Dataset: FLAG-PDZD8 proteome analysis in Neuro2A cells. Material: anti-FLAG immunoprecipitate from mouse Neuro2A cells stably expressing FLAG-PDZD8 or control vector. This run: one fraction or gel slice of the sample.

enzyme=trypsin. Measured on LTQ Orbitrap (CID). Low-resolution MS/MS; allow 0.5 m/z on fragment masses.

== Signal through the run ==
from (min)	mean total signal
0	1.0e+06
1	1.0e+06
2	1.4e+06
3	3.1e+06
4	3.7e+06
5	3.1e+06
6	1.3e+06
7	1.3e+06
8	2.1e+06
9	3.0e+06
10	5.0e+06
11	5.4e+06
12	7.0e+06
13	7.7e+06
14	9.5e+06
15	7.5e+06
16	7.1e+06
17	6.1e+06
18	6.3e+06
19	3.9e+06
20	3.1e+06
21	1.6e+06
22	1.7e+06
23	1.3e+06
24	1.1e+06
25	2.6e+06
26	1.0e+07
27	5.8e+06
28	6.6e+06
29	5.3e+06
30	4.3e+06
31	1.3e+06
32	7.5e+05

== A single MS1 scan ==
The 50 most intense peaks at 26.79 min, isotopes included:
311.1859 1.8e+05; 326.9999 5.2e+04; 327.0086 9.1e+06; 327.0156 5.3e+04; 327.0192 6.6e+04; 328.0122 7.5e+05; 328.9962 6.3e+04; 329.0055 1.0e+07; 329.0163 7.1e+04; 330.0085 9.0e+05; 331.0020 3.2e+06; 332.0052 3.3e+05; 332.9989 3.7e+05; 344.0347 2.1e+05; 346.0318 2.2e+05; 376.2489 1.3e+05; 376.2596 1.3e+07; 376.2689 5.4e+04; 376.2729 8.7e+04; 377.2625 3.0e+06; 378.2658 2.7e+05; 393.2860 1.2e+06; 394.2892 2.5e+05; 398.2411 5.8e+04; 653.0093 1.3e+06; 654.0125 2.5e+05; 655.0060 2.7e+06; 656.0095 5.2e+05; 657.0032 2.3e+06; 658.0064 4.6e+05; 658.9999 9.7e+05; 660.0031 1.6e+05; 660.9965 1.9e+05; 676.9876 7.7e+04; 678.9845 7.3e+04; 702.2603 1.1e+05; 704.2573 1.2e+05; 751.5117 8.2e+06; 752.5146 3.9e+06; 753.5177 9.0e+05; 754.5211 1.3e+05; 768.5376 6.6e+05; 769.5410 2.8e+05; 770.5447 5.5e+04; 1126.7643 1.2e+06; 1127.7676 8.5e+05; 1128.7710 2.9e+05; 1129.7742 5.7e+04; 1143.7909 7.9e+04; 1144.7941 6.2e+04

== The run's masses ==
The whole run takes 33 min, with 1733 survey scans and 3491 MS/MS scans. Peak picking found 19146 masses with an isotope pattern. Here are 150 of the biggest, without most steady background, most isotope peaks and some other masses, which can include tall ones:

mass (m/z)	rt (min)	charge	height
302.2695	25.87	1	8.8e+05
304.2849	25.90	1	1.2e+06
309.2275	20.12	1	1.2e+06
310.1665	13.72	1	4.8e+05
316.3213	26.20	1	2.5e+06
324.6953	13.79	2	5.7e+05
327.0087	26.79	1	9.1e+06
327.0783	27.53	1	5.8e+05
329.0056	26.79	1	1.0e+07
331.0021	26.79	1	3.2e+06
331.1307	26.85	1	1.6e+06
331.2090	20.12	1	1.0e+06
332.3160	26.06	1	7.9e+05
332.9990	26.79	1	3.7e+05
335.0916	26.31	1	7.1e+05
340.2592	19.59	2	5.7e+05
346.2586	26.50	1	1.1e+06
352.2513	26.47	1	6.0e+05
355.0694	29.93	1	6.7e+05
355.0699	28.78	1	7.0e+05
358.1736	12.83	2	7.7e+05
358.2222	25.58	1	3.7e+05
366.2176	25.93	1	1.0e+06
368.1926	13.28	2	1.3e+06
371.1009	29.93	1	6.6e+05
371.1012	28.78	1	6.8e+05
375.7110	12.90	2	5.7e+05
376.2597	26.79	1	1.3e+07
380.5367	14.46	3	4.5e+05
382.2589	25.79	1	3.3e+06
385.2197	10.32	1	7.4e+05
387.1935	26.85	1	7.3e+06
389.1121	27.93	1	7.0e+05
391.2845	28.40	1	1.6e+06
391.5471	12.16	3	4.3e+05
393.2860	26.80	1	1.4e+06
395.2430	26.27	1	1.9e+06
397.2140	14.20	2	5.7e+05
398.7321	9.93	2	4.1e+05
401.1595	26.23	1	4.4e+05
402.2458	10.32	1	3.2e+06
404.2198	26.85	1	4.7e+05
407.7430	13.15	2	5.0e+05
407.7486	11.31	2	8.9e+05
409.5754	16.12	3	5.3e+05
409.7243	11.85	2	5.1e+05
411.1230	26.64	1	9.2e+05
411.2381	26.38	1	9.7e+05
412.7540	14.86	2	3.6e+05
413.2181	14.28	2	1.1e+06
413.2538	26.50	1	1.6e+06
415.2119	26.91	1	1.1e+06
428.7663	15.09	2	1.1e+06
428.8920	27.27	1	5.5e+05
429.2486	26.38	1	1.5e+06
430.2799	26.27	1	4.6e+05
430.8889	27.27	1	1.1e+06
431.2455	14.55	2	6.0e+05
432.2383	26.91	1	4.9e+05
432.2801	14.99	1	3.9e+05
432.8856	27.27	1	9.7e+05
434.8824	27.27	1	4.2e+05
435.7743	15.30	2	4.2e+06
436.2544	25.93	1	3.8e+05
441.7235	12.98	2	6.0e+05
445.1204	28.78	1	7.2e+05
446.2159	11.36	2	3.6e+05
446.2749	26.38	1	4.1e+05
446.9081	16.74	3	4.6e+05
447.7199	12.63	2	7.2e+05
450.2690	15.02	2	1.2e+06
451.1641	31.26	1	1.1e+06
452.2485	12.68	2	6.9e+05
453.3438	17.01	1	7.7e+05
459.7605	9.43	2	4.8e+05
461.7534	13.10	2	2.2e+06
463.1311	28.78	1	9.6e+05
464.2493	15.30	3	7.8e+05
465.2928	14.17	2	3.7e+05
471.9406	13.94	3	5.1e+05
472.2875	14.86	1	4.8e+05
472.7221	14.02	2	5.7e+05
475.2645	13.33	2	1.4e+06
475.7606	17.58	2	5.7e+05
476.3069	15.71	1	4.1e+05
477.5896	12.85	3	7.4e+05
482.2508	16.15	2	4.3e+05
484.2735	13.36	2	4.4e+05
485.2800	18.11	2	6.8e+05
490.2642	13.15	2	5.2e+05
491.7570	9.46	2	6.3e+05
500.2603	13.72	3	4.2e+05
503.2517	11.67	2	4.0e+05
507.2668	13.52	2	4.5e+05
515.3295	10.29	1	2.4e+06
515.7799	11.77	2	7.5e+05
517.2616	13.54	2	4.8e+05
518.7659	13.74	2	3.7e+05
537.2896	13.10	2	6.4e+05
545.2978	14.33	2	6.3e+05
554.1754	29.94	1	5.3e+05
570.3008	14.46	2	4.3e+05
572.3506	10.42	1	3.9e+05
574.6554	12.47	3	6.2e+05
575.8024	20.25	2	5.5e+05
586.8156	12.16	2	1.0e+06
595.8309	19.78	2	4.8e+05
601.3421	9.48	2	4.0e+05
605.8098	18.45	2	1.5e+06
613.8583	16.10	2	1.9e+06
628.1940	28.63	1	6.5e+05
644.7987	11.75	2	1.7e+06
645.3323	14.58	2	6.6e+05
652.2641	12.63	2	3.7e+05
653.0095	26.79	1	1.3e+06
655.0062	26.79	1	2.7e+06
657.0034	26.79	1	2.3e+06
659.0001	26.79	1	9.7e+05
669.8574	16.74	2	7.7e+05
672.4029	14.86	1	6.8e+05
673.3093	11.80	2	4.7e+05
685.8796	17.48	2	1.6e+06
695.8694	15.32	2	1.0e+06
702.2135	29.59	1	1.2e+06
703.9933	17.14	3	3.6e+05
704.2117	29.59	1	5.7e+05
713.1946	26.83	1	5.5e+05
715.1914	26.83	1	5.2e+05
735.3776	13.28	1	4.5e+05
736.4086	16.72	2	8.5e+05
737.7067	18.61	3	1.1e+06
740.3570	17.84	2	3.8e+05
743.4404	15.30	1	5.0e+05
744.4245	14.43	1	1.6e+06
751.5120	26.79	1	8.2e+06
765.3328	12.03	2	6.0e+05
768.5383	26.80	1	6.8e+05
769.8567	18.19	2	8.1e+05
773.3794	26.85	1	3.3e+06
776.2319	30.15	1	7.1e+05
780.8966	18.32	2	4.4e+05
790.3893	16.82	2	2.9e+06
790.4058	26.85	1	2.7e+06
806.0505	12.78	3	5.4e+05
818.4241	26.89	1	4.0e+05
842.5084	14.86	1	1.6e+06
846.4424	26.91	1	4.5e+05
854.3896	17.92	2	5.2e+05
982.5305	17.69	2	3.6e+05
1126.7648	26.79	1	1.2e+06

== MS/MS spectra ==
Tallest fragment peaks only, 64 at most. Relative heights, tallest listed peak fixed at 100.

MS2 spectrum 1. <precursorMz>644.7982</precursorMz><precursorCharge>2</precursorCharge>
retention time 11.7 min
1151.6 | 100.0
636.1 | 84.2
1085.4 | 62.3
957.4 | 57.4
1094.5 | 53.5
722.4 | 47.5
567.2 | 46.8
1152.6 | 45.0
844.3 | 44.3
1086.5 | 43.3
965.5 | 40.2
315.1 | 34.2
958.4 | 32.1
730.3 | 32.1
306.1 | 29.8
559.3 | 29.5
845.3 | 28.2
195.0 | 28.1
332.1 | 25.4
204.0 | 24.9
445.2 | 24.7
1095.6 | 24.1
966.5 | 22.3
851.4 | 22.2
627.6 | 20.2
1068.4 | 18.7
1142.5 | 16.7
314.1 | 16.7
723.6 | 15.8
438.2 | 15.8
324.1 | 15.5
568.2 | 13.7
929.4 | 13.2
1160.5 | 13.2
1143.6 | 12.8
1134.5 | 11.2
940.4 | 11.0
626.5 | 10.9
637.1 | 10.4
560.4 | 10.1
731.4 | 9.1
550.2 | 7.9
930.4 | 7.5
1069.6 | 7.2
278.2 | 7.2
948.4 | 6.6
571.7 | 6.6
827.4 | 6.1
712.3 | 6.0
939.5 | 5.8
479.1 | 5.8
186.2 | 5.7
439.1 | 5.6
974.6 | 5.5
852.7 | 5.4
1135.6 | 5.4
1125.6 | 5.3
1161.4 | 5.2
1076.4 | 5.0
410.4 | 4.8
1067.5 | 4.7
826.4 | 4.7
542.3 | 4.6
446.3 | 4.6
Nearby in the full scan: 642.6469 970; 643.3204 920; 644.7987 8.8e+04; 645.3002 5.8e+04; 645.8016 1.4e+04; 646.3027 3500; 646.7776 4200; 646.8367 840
What each peak is:
y2-H2O: 186.2
b2: 195.0
y2: 204.0
b3-H2O: 306.1
y3-H2O: 314.1
b3: 324.1
y3: 332.1
b4: 438.2
b4 13C: 439.1
y4: 445.2
y4 13C: 446.3
y5-NH3: 542.3
b5-NH3: 550.2
y5: 559.3
y5 13C: 560.4
b5: 567.2
b5 13C: 568.2
precursor-H2O²⁺: 636.1
b6-H2O: 712.3
y6: 722.4
y6 13C: 723.6
b6: 730.3
b6 13C: 731.4
b7-H2O: 826.4
b7-NH3: 827.4
b7: 844.3
b7 13C: 845.3
y7: 851.4
a8: 929.4
b8-H2O: 939.5
b8-NH3: 940.4
y8-NH3: 948.4
b8: 957.4
b8 13C: 958.4
y8: 965.5
y8 13C: 966.5
b9-H2O: 1067.5
b9-NH3: 1068.4
b9-NH3 13C: 1069.6
y9-H2O: 1076.4
b9: 1085.4
b9 13C: 1086.5
y9: 1094.5
y9 13C: 1095.6
b10-NH3: 1125.6
y10-NH3: 1134.5
y10-NH3 13C: 1135.6
b10: 1142.5
b10 13C: 1143.6
y10: 1151.6
y10 13C: 1152.6
Putative peptide: HGENEYNLQGK
Probability correct: 0.99
Close rivals: none

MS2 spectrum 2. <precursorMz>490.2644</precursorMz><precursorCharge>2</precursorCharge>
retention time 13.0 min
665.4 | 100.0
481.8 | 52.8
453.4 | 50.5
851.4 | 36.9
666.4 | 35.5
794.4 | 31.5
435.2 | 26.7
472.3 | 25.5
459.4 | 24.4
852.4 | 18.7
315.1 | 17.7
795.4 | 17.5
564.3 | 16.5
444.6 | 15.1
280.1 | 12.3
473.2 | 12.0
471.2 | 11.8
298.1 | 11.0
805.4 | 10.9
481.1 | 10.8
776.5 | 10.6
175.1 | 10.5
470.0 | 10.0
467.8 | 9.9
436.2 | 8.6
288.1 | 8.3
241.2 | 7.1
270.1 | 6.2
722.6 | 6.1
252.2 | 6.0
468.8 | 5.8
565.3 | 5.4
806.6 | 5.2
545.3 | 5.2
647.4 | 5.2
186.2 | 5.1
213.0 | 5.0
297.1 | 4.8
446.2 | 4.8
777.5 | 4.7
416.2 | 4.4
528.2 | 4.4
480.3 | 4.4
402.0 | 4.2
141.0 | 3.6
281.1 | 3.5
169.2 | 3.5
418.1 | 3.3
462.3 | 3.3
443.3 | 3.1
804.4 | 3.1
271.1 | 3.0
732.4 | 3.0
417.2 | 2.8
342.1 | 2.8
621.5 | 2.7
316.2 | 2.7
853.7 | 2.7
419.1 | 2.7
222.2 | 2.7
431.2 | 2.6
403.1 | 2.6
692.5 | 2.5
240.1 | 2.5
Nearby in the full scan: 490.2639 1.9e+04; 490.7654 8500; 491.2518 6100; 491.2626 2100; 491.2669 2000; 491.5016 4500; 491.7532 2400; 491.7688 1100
What each peak is:
y1: 175.1
b1: 186.2
y2: 288.1
b2-H2O: 297.1
b2-NH3: 298.1
b2: 315.1
b3: 416.2
y3: 435.2
y3 13C: 436.2
precursor-H2O²⁺: 481.1
b4-NH3: 528.2
b4: 545.3
y4: 564.3
y4 13C: 565.3
y5-H2O: 647.4
y5: 665.4
y5 13C: 666.4
y6-H2O: 776.5
y6-H2O 13C: 777.5
y6: 794.4
y6 13C: 795.4
b6: 805.4
b6 13C: 806.6
Putative peptide: [+57.0215]-KETEFLR
Probability correct: 0.90
Close rivals: none

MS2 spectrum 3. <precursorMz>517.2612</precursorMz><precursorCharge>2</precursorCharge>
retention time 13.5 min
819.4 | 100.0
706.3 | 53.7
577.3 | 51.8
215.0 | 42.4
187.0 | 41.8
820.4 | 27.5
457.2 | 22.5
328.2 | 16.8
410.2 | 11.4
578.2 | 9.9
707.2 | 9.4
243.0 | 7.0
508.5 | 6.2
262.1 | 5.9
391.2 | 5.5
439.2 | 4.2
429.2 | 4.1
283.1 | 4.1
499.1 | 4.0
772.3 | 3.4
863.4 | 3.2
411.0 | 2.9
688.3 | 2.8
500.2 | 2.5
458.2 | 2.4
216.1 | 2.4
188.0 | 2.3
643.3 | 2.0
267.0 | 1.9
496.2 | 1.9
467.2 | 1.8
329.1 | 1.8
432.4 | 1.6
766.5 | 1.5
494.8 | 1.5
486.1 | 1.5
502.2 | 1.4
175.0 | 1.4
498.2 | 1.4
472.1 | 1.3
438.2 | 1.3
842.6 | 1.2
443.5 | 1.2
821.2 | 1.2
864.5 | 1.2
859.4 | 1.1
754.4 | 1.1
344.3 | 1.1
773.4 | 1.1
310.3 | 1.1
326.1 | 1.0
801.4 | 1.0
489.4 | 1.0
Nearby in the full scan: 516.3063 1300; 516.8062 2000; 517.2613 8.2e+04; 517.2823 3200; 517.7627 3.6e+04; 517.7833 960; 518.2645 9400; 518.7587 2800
What each peak is:
a2: 187.0
b2: 215.0
y2: 262.1
b3: 328.2
y3: 391.2
y7²⁺: 410.2
a4: 429.2
b4-H2O: 439.2
b4: 457.2
b4 13C: 458.2
y5: 577.3
y5 13C: 578.2
y6-H2O: 688.3
y6: 706.3
y6 13C: 707.2
b7: 772.3
b7 13C: 773.4
y7: 819.4
y7 13C: 820.4
Putative peptide: TLLEGEESR
Probability correct: 0.99
Close rivals: none

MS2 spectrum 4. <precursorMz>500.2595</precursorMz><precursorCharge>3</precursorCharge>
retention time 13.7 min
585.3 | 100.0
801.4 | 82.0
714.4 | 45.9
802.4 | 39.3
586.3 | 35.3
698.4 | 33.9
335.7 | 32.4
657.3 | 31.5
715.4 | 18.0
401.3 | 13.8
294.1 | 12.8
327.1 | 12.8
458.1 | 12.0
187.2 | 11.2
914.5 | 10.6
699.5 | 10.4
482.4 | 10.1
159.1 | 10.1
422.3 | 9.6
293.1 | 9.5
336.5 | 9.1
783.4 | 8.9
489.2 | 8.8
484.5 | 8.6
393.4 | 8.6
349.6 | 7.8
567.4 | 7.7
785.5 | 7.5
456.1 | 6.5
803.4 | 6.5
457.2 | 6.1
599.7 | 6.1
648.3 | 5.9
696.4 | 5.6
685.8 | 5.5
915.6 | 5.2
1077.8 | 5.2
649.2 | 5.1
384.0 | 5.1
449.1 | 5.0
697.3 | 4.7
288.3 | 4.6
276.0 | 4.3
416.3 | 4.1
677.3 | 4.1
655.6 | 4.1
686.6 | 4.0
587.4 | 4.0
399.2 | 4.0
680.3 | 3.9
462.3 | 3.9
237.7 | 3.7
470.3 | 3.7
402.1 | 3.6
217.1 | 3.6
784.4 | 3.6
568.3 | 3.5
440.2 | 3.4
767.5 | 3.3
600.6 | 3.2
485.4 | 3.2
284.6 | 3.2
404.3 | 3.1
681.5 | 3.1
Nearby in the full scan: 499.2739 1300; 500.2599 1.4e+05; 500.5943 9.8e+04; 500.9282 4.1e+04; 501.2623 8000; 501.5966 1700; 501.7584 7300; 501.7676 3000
What each peak is:
a2: 159.1
b2: 187.2
b5²⁺ or y4²⁺: 293.1
y2: 294.1
b7²⁺: 393.4
y6²⁺: 401.3
y3-H2O: 404.3
y3: 422.3
b4-NH3: 440.2
y7²⁺ or b8²⁺: 458.1
b5 or y4: 585.3
y10²⁺: 657.3
y5-H2O: 696.4
b6: 698.4
b6 13C: 699.5
y5: 714.4
y5 13C: 715.4
b7: 785.5
y6: 801.4
y6 13C: 802.4
y7 or b8: 914.5
Putative peptide: DANRQISEYKFK
Probability correct: 0.99
Close rivals: none

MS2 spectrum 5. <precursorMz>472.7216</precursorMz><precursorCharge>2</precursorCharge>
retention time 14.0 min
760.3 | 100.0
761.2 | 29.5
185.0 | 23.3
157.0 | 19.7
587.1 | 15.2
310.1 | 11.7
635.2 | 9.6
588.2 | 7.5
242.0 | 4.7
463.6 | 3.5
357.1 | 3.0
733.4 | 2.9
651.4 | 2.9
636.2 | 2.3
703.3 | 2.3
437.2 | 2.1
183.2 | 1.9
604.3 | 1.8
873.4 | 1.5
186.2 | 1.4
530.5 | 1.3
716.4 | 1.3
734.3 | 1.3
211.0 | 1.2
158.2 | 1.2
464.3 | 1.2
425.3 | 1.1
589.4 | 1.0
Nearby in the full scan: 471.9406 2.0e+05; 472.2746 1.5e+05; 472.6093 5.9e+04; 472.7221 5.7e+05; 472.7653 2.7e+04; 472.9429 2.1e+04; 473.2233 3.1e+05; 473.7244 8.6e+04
What each peak is:
a2: 157.0
b2: 185.0
b3: 242.0
y2: 310.1
b4: 357.1
y7²⁺: 437.2
precursor-H2O²⁺: 463.6
b6: 635.2
b6 13C: 636.2
y5: 703.3
y6: 760.3
y6 13C: 761.2
Putative peptide: ALGDYDYK
Probability correct: 0.99
Close rivals: none

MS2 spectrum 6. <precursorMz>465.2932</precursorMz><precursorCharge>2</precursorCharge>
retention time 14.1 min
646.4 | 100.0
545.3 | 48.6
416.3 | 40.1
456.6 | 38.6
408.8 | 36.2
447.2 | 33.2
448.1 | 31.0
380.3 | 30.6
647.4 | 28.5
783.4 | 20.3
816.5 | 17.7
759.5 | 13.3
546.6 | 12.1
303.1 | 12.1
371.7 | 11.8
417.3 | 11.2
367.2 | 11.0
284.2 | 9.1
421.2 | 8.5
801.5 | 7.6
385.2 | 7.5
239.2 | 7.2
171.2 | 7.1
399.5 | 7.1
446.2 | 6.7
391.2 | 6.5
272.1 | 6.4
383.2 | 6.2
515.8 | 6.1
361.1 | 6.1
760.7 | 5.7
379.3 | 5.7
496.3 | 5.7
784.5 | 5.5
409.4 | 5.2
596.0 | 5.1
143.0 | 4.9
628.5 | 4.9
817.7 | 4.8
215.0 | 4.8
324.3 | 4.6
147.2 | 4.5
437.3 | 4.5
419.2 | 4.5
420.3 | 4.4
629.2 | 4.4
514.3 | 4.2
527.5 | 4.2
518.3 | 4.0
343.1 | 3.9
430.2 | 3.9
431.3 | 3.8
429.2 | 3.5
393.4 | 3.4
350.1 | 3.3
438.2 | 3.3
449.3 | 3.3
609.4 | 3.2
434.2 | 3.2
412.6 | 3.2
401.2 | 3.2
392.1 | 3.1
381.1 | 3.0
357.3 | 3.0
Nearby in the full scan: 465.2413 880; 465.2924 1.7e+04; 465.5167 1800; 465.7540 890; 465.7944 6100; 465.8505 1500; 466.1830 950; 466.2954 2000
What each peak is:
y1: 147.2
b2: 171.2
b3: 284.2
y2: 303.1
b4-H2O: 367.2
y6²⁺: 380.3
b4: 385.2
y7²⁺: 408.8
y3: 416.3
y3 13C: 417.3
precursor-H2O²⁺: 456.6
b5-H2O: 496.3
b5: 514.3
y4: 545.3
b6-H2O: 609.4
y5-H2O: 628.5
y5: 646.4
y5 13C: 647.4
y6: 759.5
y6 13C: 760.7
b7: 783.4
b7 13C: 784.5
y7: 816.5
y7 13C: 817.7
Putative peptide: LGLTEIRK
Probability correct: 0.99
Close rivals: none

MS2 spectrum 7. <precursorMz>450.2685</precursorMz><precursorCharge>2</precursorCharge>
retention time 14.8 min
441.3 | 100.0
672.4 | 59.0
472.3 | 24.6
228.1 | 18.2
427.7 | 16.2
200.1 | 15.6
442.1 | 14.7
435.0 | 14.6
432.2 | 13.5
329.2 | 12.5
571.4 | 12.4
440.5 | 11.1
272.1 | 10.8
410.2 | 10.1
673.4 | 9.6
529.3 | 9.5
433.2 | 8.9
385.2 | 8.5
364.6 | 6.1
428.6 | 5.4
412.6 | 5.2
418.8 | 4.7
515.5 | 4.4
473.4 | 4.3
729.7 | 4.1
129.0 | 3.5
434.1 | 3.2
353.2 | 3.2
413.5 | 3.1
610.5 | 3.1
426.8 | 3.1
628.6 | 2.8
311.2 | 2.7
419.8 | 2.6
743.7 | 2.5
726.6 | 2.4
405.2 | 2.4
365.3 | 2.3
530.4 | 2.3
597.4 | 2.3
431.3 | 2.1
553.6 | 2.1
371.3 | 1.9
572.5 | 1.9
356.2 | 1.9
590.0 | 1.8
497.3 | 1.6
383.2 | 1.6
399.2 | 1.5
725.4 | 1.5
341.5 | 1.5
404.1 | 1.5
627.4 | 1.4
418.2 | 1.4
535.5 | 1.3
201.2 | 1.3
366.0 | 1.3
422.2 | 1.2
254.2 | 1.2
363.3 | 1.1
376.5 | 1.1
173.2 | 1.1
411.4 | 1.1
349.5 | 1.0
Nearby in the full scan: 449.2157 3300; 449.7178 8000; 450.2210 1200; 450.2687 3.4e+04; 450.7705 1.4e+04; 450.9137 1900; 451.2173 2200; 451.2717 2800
What each peak is:
a2: 200.1
b2: 228.1
y2: 272.1
b3-H2O: 311.2
b3: 329.2
y3: 385.2
b4-H2O: 410.2
b4-H2O 13C: 411.4
precursor-H2O²⁺: 441.3
y4: 472.3
y4 13C: 473.4
y5: 571.4
y5 13C: 572.5
b6-H2O: 610.5
y6: 672.4
y6 13C: 673.4
Putative peptide: [+57.0215]-VATVSLPR
Probability correct: 0.70
Close rivals: none

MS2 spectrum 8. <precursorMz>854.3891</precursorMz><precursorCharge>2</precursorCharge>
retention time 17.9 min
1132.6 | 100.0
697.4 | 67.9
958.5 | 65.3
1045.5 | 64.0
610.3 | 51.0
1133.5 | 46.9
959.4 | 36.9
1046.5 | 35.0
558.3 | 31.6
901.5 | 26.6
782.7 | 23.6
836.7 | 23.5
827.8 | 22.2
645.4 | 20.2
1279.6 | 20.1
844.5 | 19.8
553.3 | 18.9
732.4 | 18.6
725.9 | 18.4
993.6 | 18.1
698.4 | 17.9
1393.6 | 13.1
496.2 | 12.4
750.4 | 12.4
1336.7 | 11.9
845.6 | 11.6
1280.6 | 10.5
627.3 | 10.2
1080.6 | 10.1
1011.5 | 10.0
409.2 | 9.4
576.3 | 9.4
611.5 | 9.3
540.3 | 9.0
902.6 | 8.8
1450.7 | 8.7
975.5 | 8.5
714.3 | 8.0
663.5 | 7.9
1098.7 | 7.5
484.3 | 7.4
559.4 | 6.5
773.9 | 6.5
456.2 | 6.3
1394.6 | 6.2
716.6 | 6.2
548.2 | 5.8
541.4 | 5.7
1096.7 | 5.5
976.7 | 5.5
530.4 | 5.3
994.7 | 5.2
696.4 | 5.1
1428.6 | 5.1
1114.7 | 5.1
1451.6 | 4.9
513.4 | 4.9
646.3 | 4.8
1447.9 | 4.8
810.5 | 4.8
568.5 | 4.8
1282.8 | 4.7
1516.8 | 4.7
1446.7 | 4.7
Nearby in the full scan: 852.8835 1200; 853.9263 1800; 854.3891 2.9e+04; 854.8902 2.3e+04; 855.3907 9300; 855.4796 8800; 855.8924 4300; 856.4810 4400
What each peak is:
y3: 409.2
y4: 496.2
a7: 548.2
y5: 553.3
b7-H2O: 558.3
b7-H2O 13C: 559.4
b7: 576.3
y6: 610.3
y6 13C: 611.5
b8-H2O: 645.4
b8: 663.5
y7: 697.4
y7 13C: 698.4
y16²⁺: 725.9
b9-H2O: 732.4
b9: 750.4
y17²⁺: 782.7
y8: 844.5
y9: 901.5
y9 13C: 902.6
y10: 958.5
y10 13C: 959.4
b12-H2O: 993.6
b12-H2O 13C: 994.7
b12: 1011.5
y11: 1045.5
y11 13C: 1046.5
b13-H2O: 1080.6
b13: 1098.7
y12: 1132.6
y12 13C: 1133.5
y13: 1279.6
y13 13C: 1280.6
y14: 1336.7
y15: 1393.6
y15 13C: 1394.6
b17-H2O: 1428.6
b17: 1446.7
b17 13C: 1447.9
y16: 1450.7
y16 13C: 1451.6
Putative peptide: GSLGGGFSSGGFSGGSFSR
Probability correct: 0.99
Close rivals: none

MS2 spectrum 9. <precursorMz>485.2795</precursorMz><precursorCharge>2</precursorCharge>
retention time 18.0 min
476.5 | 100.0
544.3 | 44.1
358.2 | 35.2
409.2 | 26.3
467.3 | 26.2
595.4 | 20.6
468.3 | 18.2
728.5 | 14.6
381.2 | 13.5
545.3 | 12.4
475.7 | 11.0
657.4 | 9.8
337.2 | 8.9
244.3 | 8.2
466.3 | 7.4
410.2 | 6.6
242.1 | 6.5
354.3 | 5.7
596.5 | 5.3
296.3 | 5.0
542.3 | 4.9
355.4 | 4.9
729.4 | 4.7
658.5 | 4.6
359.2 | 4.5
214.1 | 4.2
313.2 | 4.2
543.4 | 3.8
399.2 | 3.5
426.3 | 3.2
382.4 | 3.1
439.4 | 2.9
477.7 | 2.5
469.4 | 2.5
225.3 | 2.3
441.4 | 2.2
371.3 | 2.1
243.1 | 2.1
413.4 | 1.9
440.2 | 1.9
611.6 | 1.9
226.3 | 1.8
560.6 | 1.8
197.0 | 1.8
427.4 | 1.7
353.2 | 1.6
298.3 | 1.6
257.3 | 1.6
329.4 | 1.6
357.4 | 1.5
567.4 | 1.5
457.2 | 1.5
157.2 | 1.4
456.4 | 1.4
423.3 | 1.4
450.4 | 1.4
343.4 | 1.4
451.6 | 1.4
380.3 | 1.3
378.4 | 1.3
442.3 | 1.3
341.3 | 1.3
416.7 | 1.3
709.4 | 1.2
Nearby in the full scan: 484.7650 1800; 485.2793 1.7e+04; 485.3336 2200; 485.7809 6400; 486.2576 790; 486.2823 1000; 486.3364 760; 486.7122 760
What each peak is:
a2: 214.1
b2-NH3: 225.3
b2: 242.1
y2: 244.3
b3-NH3: 296.3
b3: 313.2
y3: 358.2
y3 13C: 359.2
b4-NH3: 409.2
b4-NH3 13C: 410.2
b4: 426.3
precursor-H2O²⁺: 476.5
y4: 544.3
y4 13C: 545.3
b5-NH3: 595.4
b5-NH3 13C: 596.5
y5: 657.4
y5 13C: 658.5
y6: 728.5
y6 13C: 729.4
Putative peptide: QLALWNPK
Probability correct: 0.95
Close rivals: none

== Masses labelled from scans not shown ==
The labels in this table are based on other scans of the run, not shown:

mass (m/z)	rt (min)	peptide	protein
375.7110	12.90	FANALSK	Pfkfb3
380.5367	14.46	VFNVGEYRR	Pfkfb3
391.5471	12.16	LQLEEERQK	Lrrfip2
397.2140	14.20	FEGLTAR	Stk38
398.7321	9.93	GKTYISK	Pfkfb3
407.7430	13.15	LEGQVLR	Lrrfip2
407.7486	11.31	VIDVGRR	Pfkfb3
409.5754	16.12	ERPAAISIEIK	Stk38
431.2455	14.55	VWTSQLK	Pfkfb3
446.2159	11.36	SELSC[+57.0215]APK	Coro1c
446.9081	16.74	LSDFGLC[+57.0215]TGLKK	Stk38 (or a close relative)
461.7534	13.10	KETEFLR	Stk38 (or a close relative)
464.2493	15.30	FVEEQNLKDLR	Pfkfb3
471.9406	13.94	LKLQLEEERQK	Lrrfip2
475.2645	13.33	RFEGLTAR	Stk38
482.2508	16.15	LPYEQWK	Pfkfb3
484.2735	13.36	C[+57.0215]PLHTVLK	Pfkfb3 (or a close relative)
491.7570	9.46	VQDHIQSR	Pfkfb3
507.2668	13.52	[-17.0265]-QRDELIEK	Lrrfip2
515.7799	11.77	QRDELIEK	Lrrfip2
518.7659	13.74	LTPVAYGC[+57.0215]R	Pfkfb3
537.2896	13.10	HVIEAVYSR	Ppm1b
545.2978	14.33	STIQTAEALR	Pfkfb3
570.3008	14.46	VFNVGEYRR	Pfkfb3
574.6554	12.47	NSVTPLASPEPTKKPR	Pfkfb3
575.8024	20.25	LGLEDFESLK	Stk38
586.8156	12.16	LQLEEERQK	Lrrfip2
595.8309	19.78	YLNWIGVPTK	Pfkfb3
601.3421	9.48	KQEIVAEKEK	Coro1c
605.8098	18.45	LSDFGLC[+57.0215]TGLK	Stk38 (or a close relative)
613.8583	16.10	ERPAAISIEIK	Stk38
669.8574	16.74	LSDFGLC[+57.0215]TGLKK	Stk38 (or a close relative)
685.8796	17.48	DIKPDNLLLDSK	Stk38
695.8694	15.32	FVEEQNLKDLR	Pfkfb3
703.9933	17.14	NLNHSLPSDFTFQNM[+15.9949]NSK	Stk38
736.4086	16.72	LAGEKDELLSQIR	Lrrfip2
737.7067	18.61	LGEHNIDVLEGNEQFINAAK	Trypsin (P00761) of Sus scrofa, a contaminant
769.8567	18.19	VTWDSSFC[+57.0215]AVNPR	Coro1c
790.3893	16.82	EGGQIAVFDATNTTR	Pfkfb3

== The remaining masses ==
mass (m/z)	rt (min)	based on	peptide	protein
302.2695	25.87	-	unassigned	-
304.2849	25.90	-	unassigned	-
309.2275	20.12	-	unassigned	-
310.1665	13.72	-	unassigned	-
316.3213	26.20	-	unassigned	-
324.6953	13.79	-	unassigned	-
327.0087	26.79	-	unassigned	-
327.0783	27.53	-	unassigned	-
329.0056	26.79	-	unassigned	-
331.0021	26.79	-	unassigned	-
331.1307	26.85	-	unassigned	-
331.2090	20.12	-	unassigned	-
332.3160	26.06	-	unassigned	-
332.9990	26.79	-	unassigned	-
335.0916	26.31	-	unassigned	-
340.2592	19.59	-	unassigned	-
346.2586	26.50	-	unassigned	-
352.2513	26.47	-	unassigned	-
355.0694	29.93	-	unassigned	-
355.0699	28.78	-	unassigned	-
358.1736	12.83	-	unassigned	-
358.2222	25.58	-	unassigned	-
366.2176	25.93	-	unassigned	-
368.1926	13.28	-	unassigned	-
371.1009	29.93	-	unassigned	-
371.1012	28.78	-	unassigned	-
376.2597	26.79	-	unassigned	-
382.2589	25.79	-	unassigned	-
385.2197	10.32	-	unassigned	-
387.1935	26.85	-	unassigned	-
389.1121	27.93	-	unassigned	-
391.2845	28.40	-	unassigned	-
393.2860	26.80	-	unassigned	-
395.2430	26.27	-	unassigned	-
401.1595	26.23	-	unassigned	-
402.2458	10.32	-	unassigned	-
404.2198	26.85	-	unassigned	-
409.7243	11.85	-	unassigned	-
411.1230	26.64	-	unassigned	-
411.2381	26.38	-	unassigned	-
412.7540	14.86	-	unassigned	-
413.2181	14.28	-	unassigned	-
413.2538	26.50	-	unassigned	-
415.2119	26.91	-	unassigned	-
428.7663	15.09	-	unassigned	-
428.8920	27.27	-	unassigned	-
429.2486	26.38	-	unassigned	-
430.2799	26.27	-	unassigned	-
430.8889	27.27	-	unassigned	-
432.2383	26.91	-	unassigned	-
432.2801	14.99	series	probably an ethoxylated polymer, one of a series 44.026 Da apart in neutral mass	-
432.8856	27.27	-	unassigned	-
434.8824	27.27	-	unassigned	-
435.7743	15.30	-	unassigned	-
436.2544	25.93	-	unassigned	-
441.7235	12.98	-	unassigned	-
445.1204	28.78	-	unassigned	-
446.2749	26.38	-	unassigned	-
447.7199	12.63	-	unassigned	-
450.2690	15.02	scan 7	[+57.0215]-VATVSLPR (uncertain)	Trypsin (P00761) of Sus scrofa, a contaminant, if the peptide is right
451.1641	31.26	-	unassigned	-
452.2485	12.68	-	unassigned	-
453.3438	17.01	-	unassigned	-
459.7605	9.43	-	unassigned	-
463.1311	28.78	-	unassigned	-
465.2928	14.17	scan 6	LGLTEIRK	Prpf31
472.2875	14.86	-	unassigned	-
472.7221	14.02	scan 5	ALGDYDYK	Ppm1b
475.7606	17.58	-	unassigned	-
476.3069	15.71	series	probably an ethoxylated polymer, one of a series 44.026 Da apart in neutral mass	-
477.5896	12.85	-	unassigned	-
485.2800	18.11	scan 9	QLALWNPK	Coro1c
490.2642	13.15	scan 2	[+57.0215]-KETEFLR	Stk38 (or a close relative)
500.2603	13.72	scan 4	DANRQISEYKFK	Lrrfip2
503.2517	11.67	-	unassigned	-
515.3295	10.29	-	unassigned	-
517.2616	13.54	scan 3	TLLEGEESR	KRT1 of Homo sapiens (or a close relative), a contaminant
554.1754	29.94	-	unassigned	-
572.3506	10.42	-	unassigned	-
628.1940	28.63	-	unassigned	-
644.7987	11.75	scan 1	HGENEYNLQGK	Pfkfb3
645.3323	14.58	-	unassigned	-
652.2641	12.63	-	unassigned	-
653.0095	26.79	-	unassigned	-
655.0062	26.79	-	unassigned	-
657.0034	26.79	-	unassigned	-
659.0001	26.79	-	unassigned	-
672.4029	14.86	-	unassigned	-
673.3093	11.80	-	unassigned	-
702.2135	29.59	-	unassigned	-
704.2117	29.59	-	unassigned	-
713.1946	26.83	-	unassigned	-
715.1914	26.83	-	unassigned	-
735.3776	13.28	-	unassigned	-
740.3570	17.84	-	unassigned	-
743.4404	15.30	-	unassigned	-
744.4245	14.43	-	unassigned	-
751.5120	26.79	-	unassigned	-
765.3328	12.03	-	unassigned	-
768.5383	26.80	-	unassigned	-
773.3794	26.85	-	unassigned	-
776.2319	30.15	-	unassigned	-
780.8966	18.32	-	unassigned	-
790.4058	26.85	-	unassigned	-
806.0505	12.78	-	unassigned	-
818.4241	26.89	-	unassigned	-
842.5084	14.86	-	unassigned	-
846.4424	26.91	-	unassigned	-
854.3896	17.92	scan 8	GSLGGGFSSGGFSGGSFSR	KRT10 of Homo sapiens (or a close relative), a contaminant
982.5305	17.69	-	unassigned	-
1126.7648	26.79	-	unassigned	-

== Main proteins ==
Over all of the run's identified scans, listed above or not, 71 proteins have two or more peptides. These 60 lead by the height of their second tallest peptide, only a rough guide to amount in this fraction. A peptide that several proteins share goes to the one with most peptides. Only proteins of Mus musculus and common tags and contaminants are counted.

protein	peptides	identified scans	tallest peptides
Trypsin (P00761, Sus scrofa), a common contaminant	9	25	7.7e+06 2.5e+06 1.1e+06
6-phosphofructo-2-kinase/fructose-2, 6-biphosphatase 3 splice variant 4 (Pfkfb3, Q3U3S6)	58	107	2.9e+06 2.2e+06 1.7e+06
Serine/threonine-protein kinase 38 (Stk38, Q91VJ4)	34	73	2.2e+06 1.9e+06 1.6e+06
Leucine-rich repeat flightless-interacting protein 2 (Lrrfip2, Q91WK0)	42	75	2.3e+06 1.0e+06 8.5e+05
Coronin-1C (Coro1c, Q9WUM4)	33	57	8.1e+05 6.8e+05 4.0e+05
Protein phosphatase 1B (Ppm1b, P36993)	24	58	6.4e+05 6.3e+05 5.7e+05
Keratin, type I cytoskeletal 10 (KRT10, P13645, Homo sapiens), a common contaminant	29	37	5.9e+05 5.2e+05 3.7e+05
Keratin, type II cytoskeletal 1 (KRT1, P04264, Homo sapiens), a common contaminant	35	54	4.9e+05 4.8e+05 4.8e+05
Keratin, type I cytoskeletal 9 (KRT9, P35527, Homo sapiens), a common contaminant	25	33	8.4e+05 4.7e+05 3.9e+05
U4/U6 small nuclear ribonucleoprotein Prp31 (Prpf31, Q8CCF0)	22	32	3.7e+05 3.3e+05 2.0e+05
Protein phosphatase 1B (Ppm1b, Q99NF7)	6	12	2.0e+05 1.7e+05 1.7e+05
Tubulin alpha-1B chain (Tuba1b, P05213) (or a close relative)	11	13	2.7e+05 1.5e+05 1.5e+05
Keratin, type II cytoskeletal 2 epidermal (KRT2, P35908, Homo sapiens), a common contaminant	26	29	2.0e+05 1.1e+05 1.0e+05
WD repeat-containing protein 1 (Wdr1, O88342)	21	27	1.2e+05 1.1e+05 1.1e+05
Heterogeneous nuclear ribonucleoprotein K (Hnrnpk, P61979)	17	19	2.9e+05 1.1e+05 8.1e+04
Non-POU domain-containing octamer-binding protein (Nono, Q99K48)	8	10	1.4e+05 1.0e+05 3.1e+04
Ig gamma-1 chain C region, membrane-bound form (Ighg1, P01869)	6	10	1.3e+05 1.0e+05 3.7e+04
SERPINE1 mRNA-binding protein 1 (Serbp1, Q9CY58)	8	10	9.8e+04 9.6e+04 5.5e+04
Methylcrotonoyl-CoA carboxylase beta chain, mitochondrial (Mccc2, Q3ULD5)	24	29	9.7e+04 8.0e+04 5.6e+04
Polypyrimidine tract-binding protein 1 (Ptbp1, P17225)	13	16	8.1e+04 7.8e+04 7.7e+04
Protrudin (Zfyve27, Q3TXX3)	5	8	1.1e+05 7.6e+04 4.4e+04
26S proteasome non-ATPase regulatory subunit 3 (Psmd3, P14685)	13	16	1.1e+05 7.4e+04 5.2e+04
Actin, cytoplasmic 2 (Actg1, P63260) (or a close relative)	8	9	7.7e+04 7.4e+04 7.1e+04
Monofunctional C1-tetrahydrofolate synthase, mitochondrial (Mthfd1l, Q3V3R1)	19	20	8.5e+04 7.0e+04 5.0e+04
Keratin, type II cytoskeletal 5 (KRT5, P13647, Homo sapiens), a common contaminant	5	7	1.1e+05 6.9e+04 4.4e+04
Cytosolic purine 5'-nucleotidase (Nt5c2, Q3V1L4)	6	9	1.0e+05 5.9e+04 5.8e+04
Vimentin (Vim, P20152)	14	16	1.7e+05 5.7e+04 5.5e+04
Serine/threonine-protein kinase 38-like (Stk38l, Q7TSE6)	11	11	1.1e+05 5.6e+04 3.5e+04
T-complex protein 1 subunit theta (Cct8, P42932)	6	6	4.7e+04 4.2e+04 1.6e+04
Tropomodulin-3 (Tmod3, Q9JHJ0)	4	4	4.6e+04 4.1e+04 1.0e+04
26S proteasome regulatory subunit 4 (Psmc1, P62192)	6	6	9.4e+04 4.0e+04 3.5e+04
Protein flightless-1 homolog (Flii, Q9JJ28)	12	12	6.2e+04 3.8e+04 3.7e+04
Nucleosome assembly protein 1-like 1 (Nap1l1, P28656)	5	6	4.5e+04 3.7e+04 2.5e+04
60 kDa heat shock protein, mitochondrial (Hspd1, P63038)	6	6	4.3e+04 3.4e+04 2.5e+04
D-3-phosphoglycerate dehydrogenase (Phgdh, Q61753)	4	4	4.0e+04 3.3e+04 1.6e+04
T-complex protein 1 subunit delta (Cct4, P80315)	9	9	3.5e+04 3.2e+04 3.2e+04
Peripherin (Prph, P15331)	6	6	5.7e+04 2.9e+04 1.9e+04
T-complex protein 1 subunit epsilon (Cct5, P80316)	4	4	3.5e+04 2.7e+04 1.1e+04
Pre-mRNA-processing factor 19 (Prpf19, Q99KP6)	7	7	5.7e+04 2.5e+04 2.2e+04
Protein RCC2 (Rcc2, Q8BK67)	10	10	3.0e+04 2.3e+04 2.2e+04
T-complex protein 1 subunit alpha (Tcp1, P11983)	9	9	3.8e+04 2.2e+04 1.7e+04
Heterogeneous nuclear ribonucleoprotein L (Hnrnpl, Q8R081)	8	8	4.6e+04 2.2e+04 2.1e+04
Ribosomal L1 domain-containing protein 1 (Rsl1d1, Q8BVY0)	9	9	2.9e+04 2.1e+04 1.9e+04
Leucine-rich repeat flightless-interacting protein 2 (Lrrfip2, A0A668KLE1)	2	2	5.3e+04 1.9e+04
T-complex protein 1 subunit zeta (Cct6a, P80317)	5	5	2.6e+04 1.8e+04 1.4e+04
T-complex protein 1 subunit beta (Cct2, P80314)	2	2	2.5e+04 1.6e+04
Eukaryotic translation initiation factor 4B (Eif4b, Q8BGD9)	6	7	2.7e+04 1.5e+04 1.4e+04
Probable ATP-dependent RNA helicase DDX5 (Ddx5, Q61656)	4	4	2.2e+04 1.5e+04 1.4e+04
RNA-splicing ligase RtcB homolog (Rtcb, Q99LF4)	3	3	4.5e+04 1.5e+04 9500
Ras GTPase-activating protein-binding protein 1 (G3bp1, P97855)	3	3	3.9e+04 1.4e+04 1.1e+04
Keratin, type II cytoskeletal 6A (KRT6A, P02538, Homo sapiens), a common contaminant	2	2	2.3e+04 1.4e+04
Importin subunit alpha-1 (Kpna2, P52293)	4	4	1.4e+04 1.2e+04 7500
T-complex protein 1 subunit eta (Cct7, P80313)	5	5	2.6e+04 1.1e+04 3300
Keratin, type II cytoskeletal 5 (Krt5, Q922U2), a common contaminant	3	3	2.7e+04 1.1e+04 8400
Large ribosomal subunit protein uL4 (Rpl4, Q9D8E6)	2	2	1.3e+04 1.0e+04
Nucleosome assembly protein 1-like 4 (Nap1l4, Q78ZA7)	2	2	2.0e+04 1.0e+04
SWI/SNF-related matrix-associated actin-dependent regulator of chromatin subfamily D member 1 (Smarcd1, Q61466)	2	2	9600 9300
Cytoskeleton-associated protein 4 (Ckap4, Q8BMK4)	2	2	1.4e+04 8900
Microtubule-associated protein 1B (Map1b, P14873)	2	2	1.4e+04 8700
Cytokine-like nuclear factor N-PAC (Glyr1, D3YYT1)	2	2	1.5e+04 8700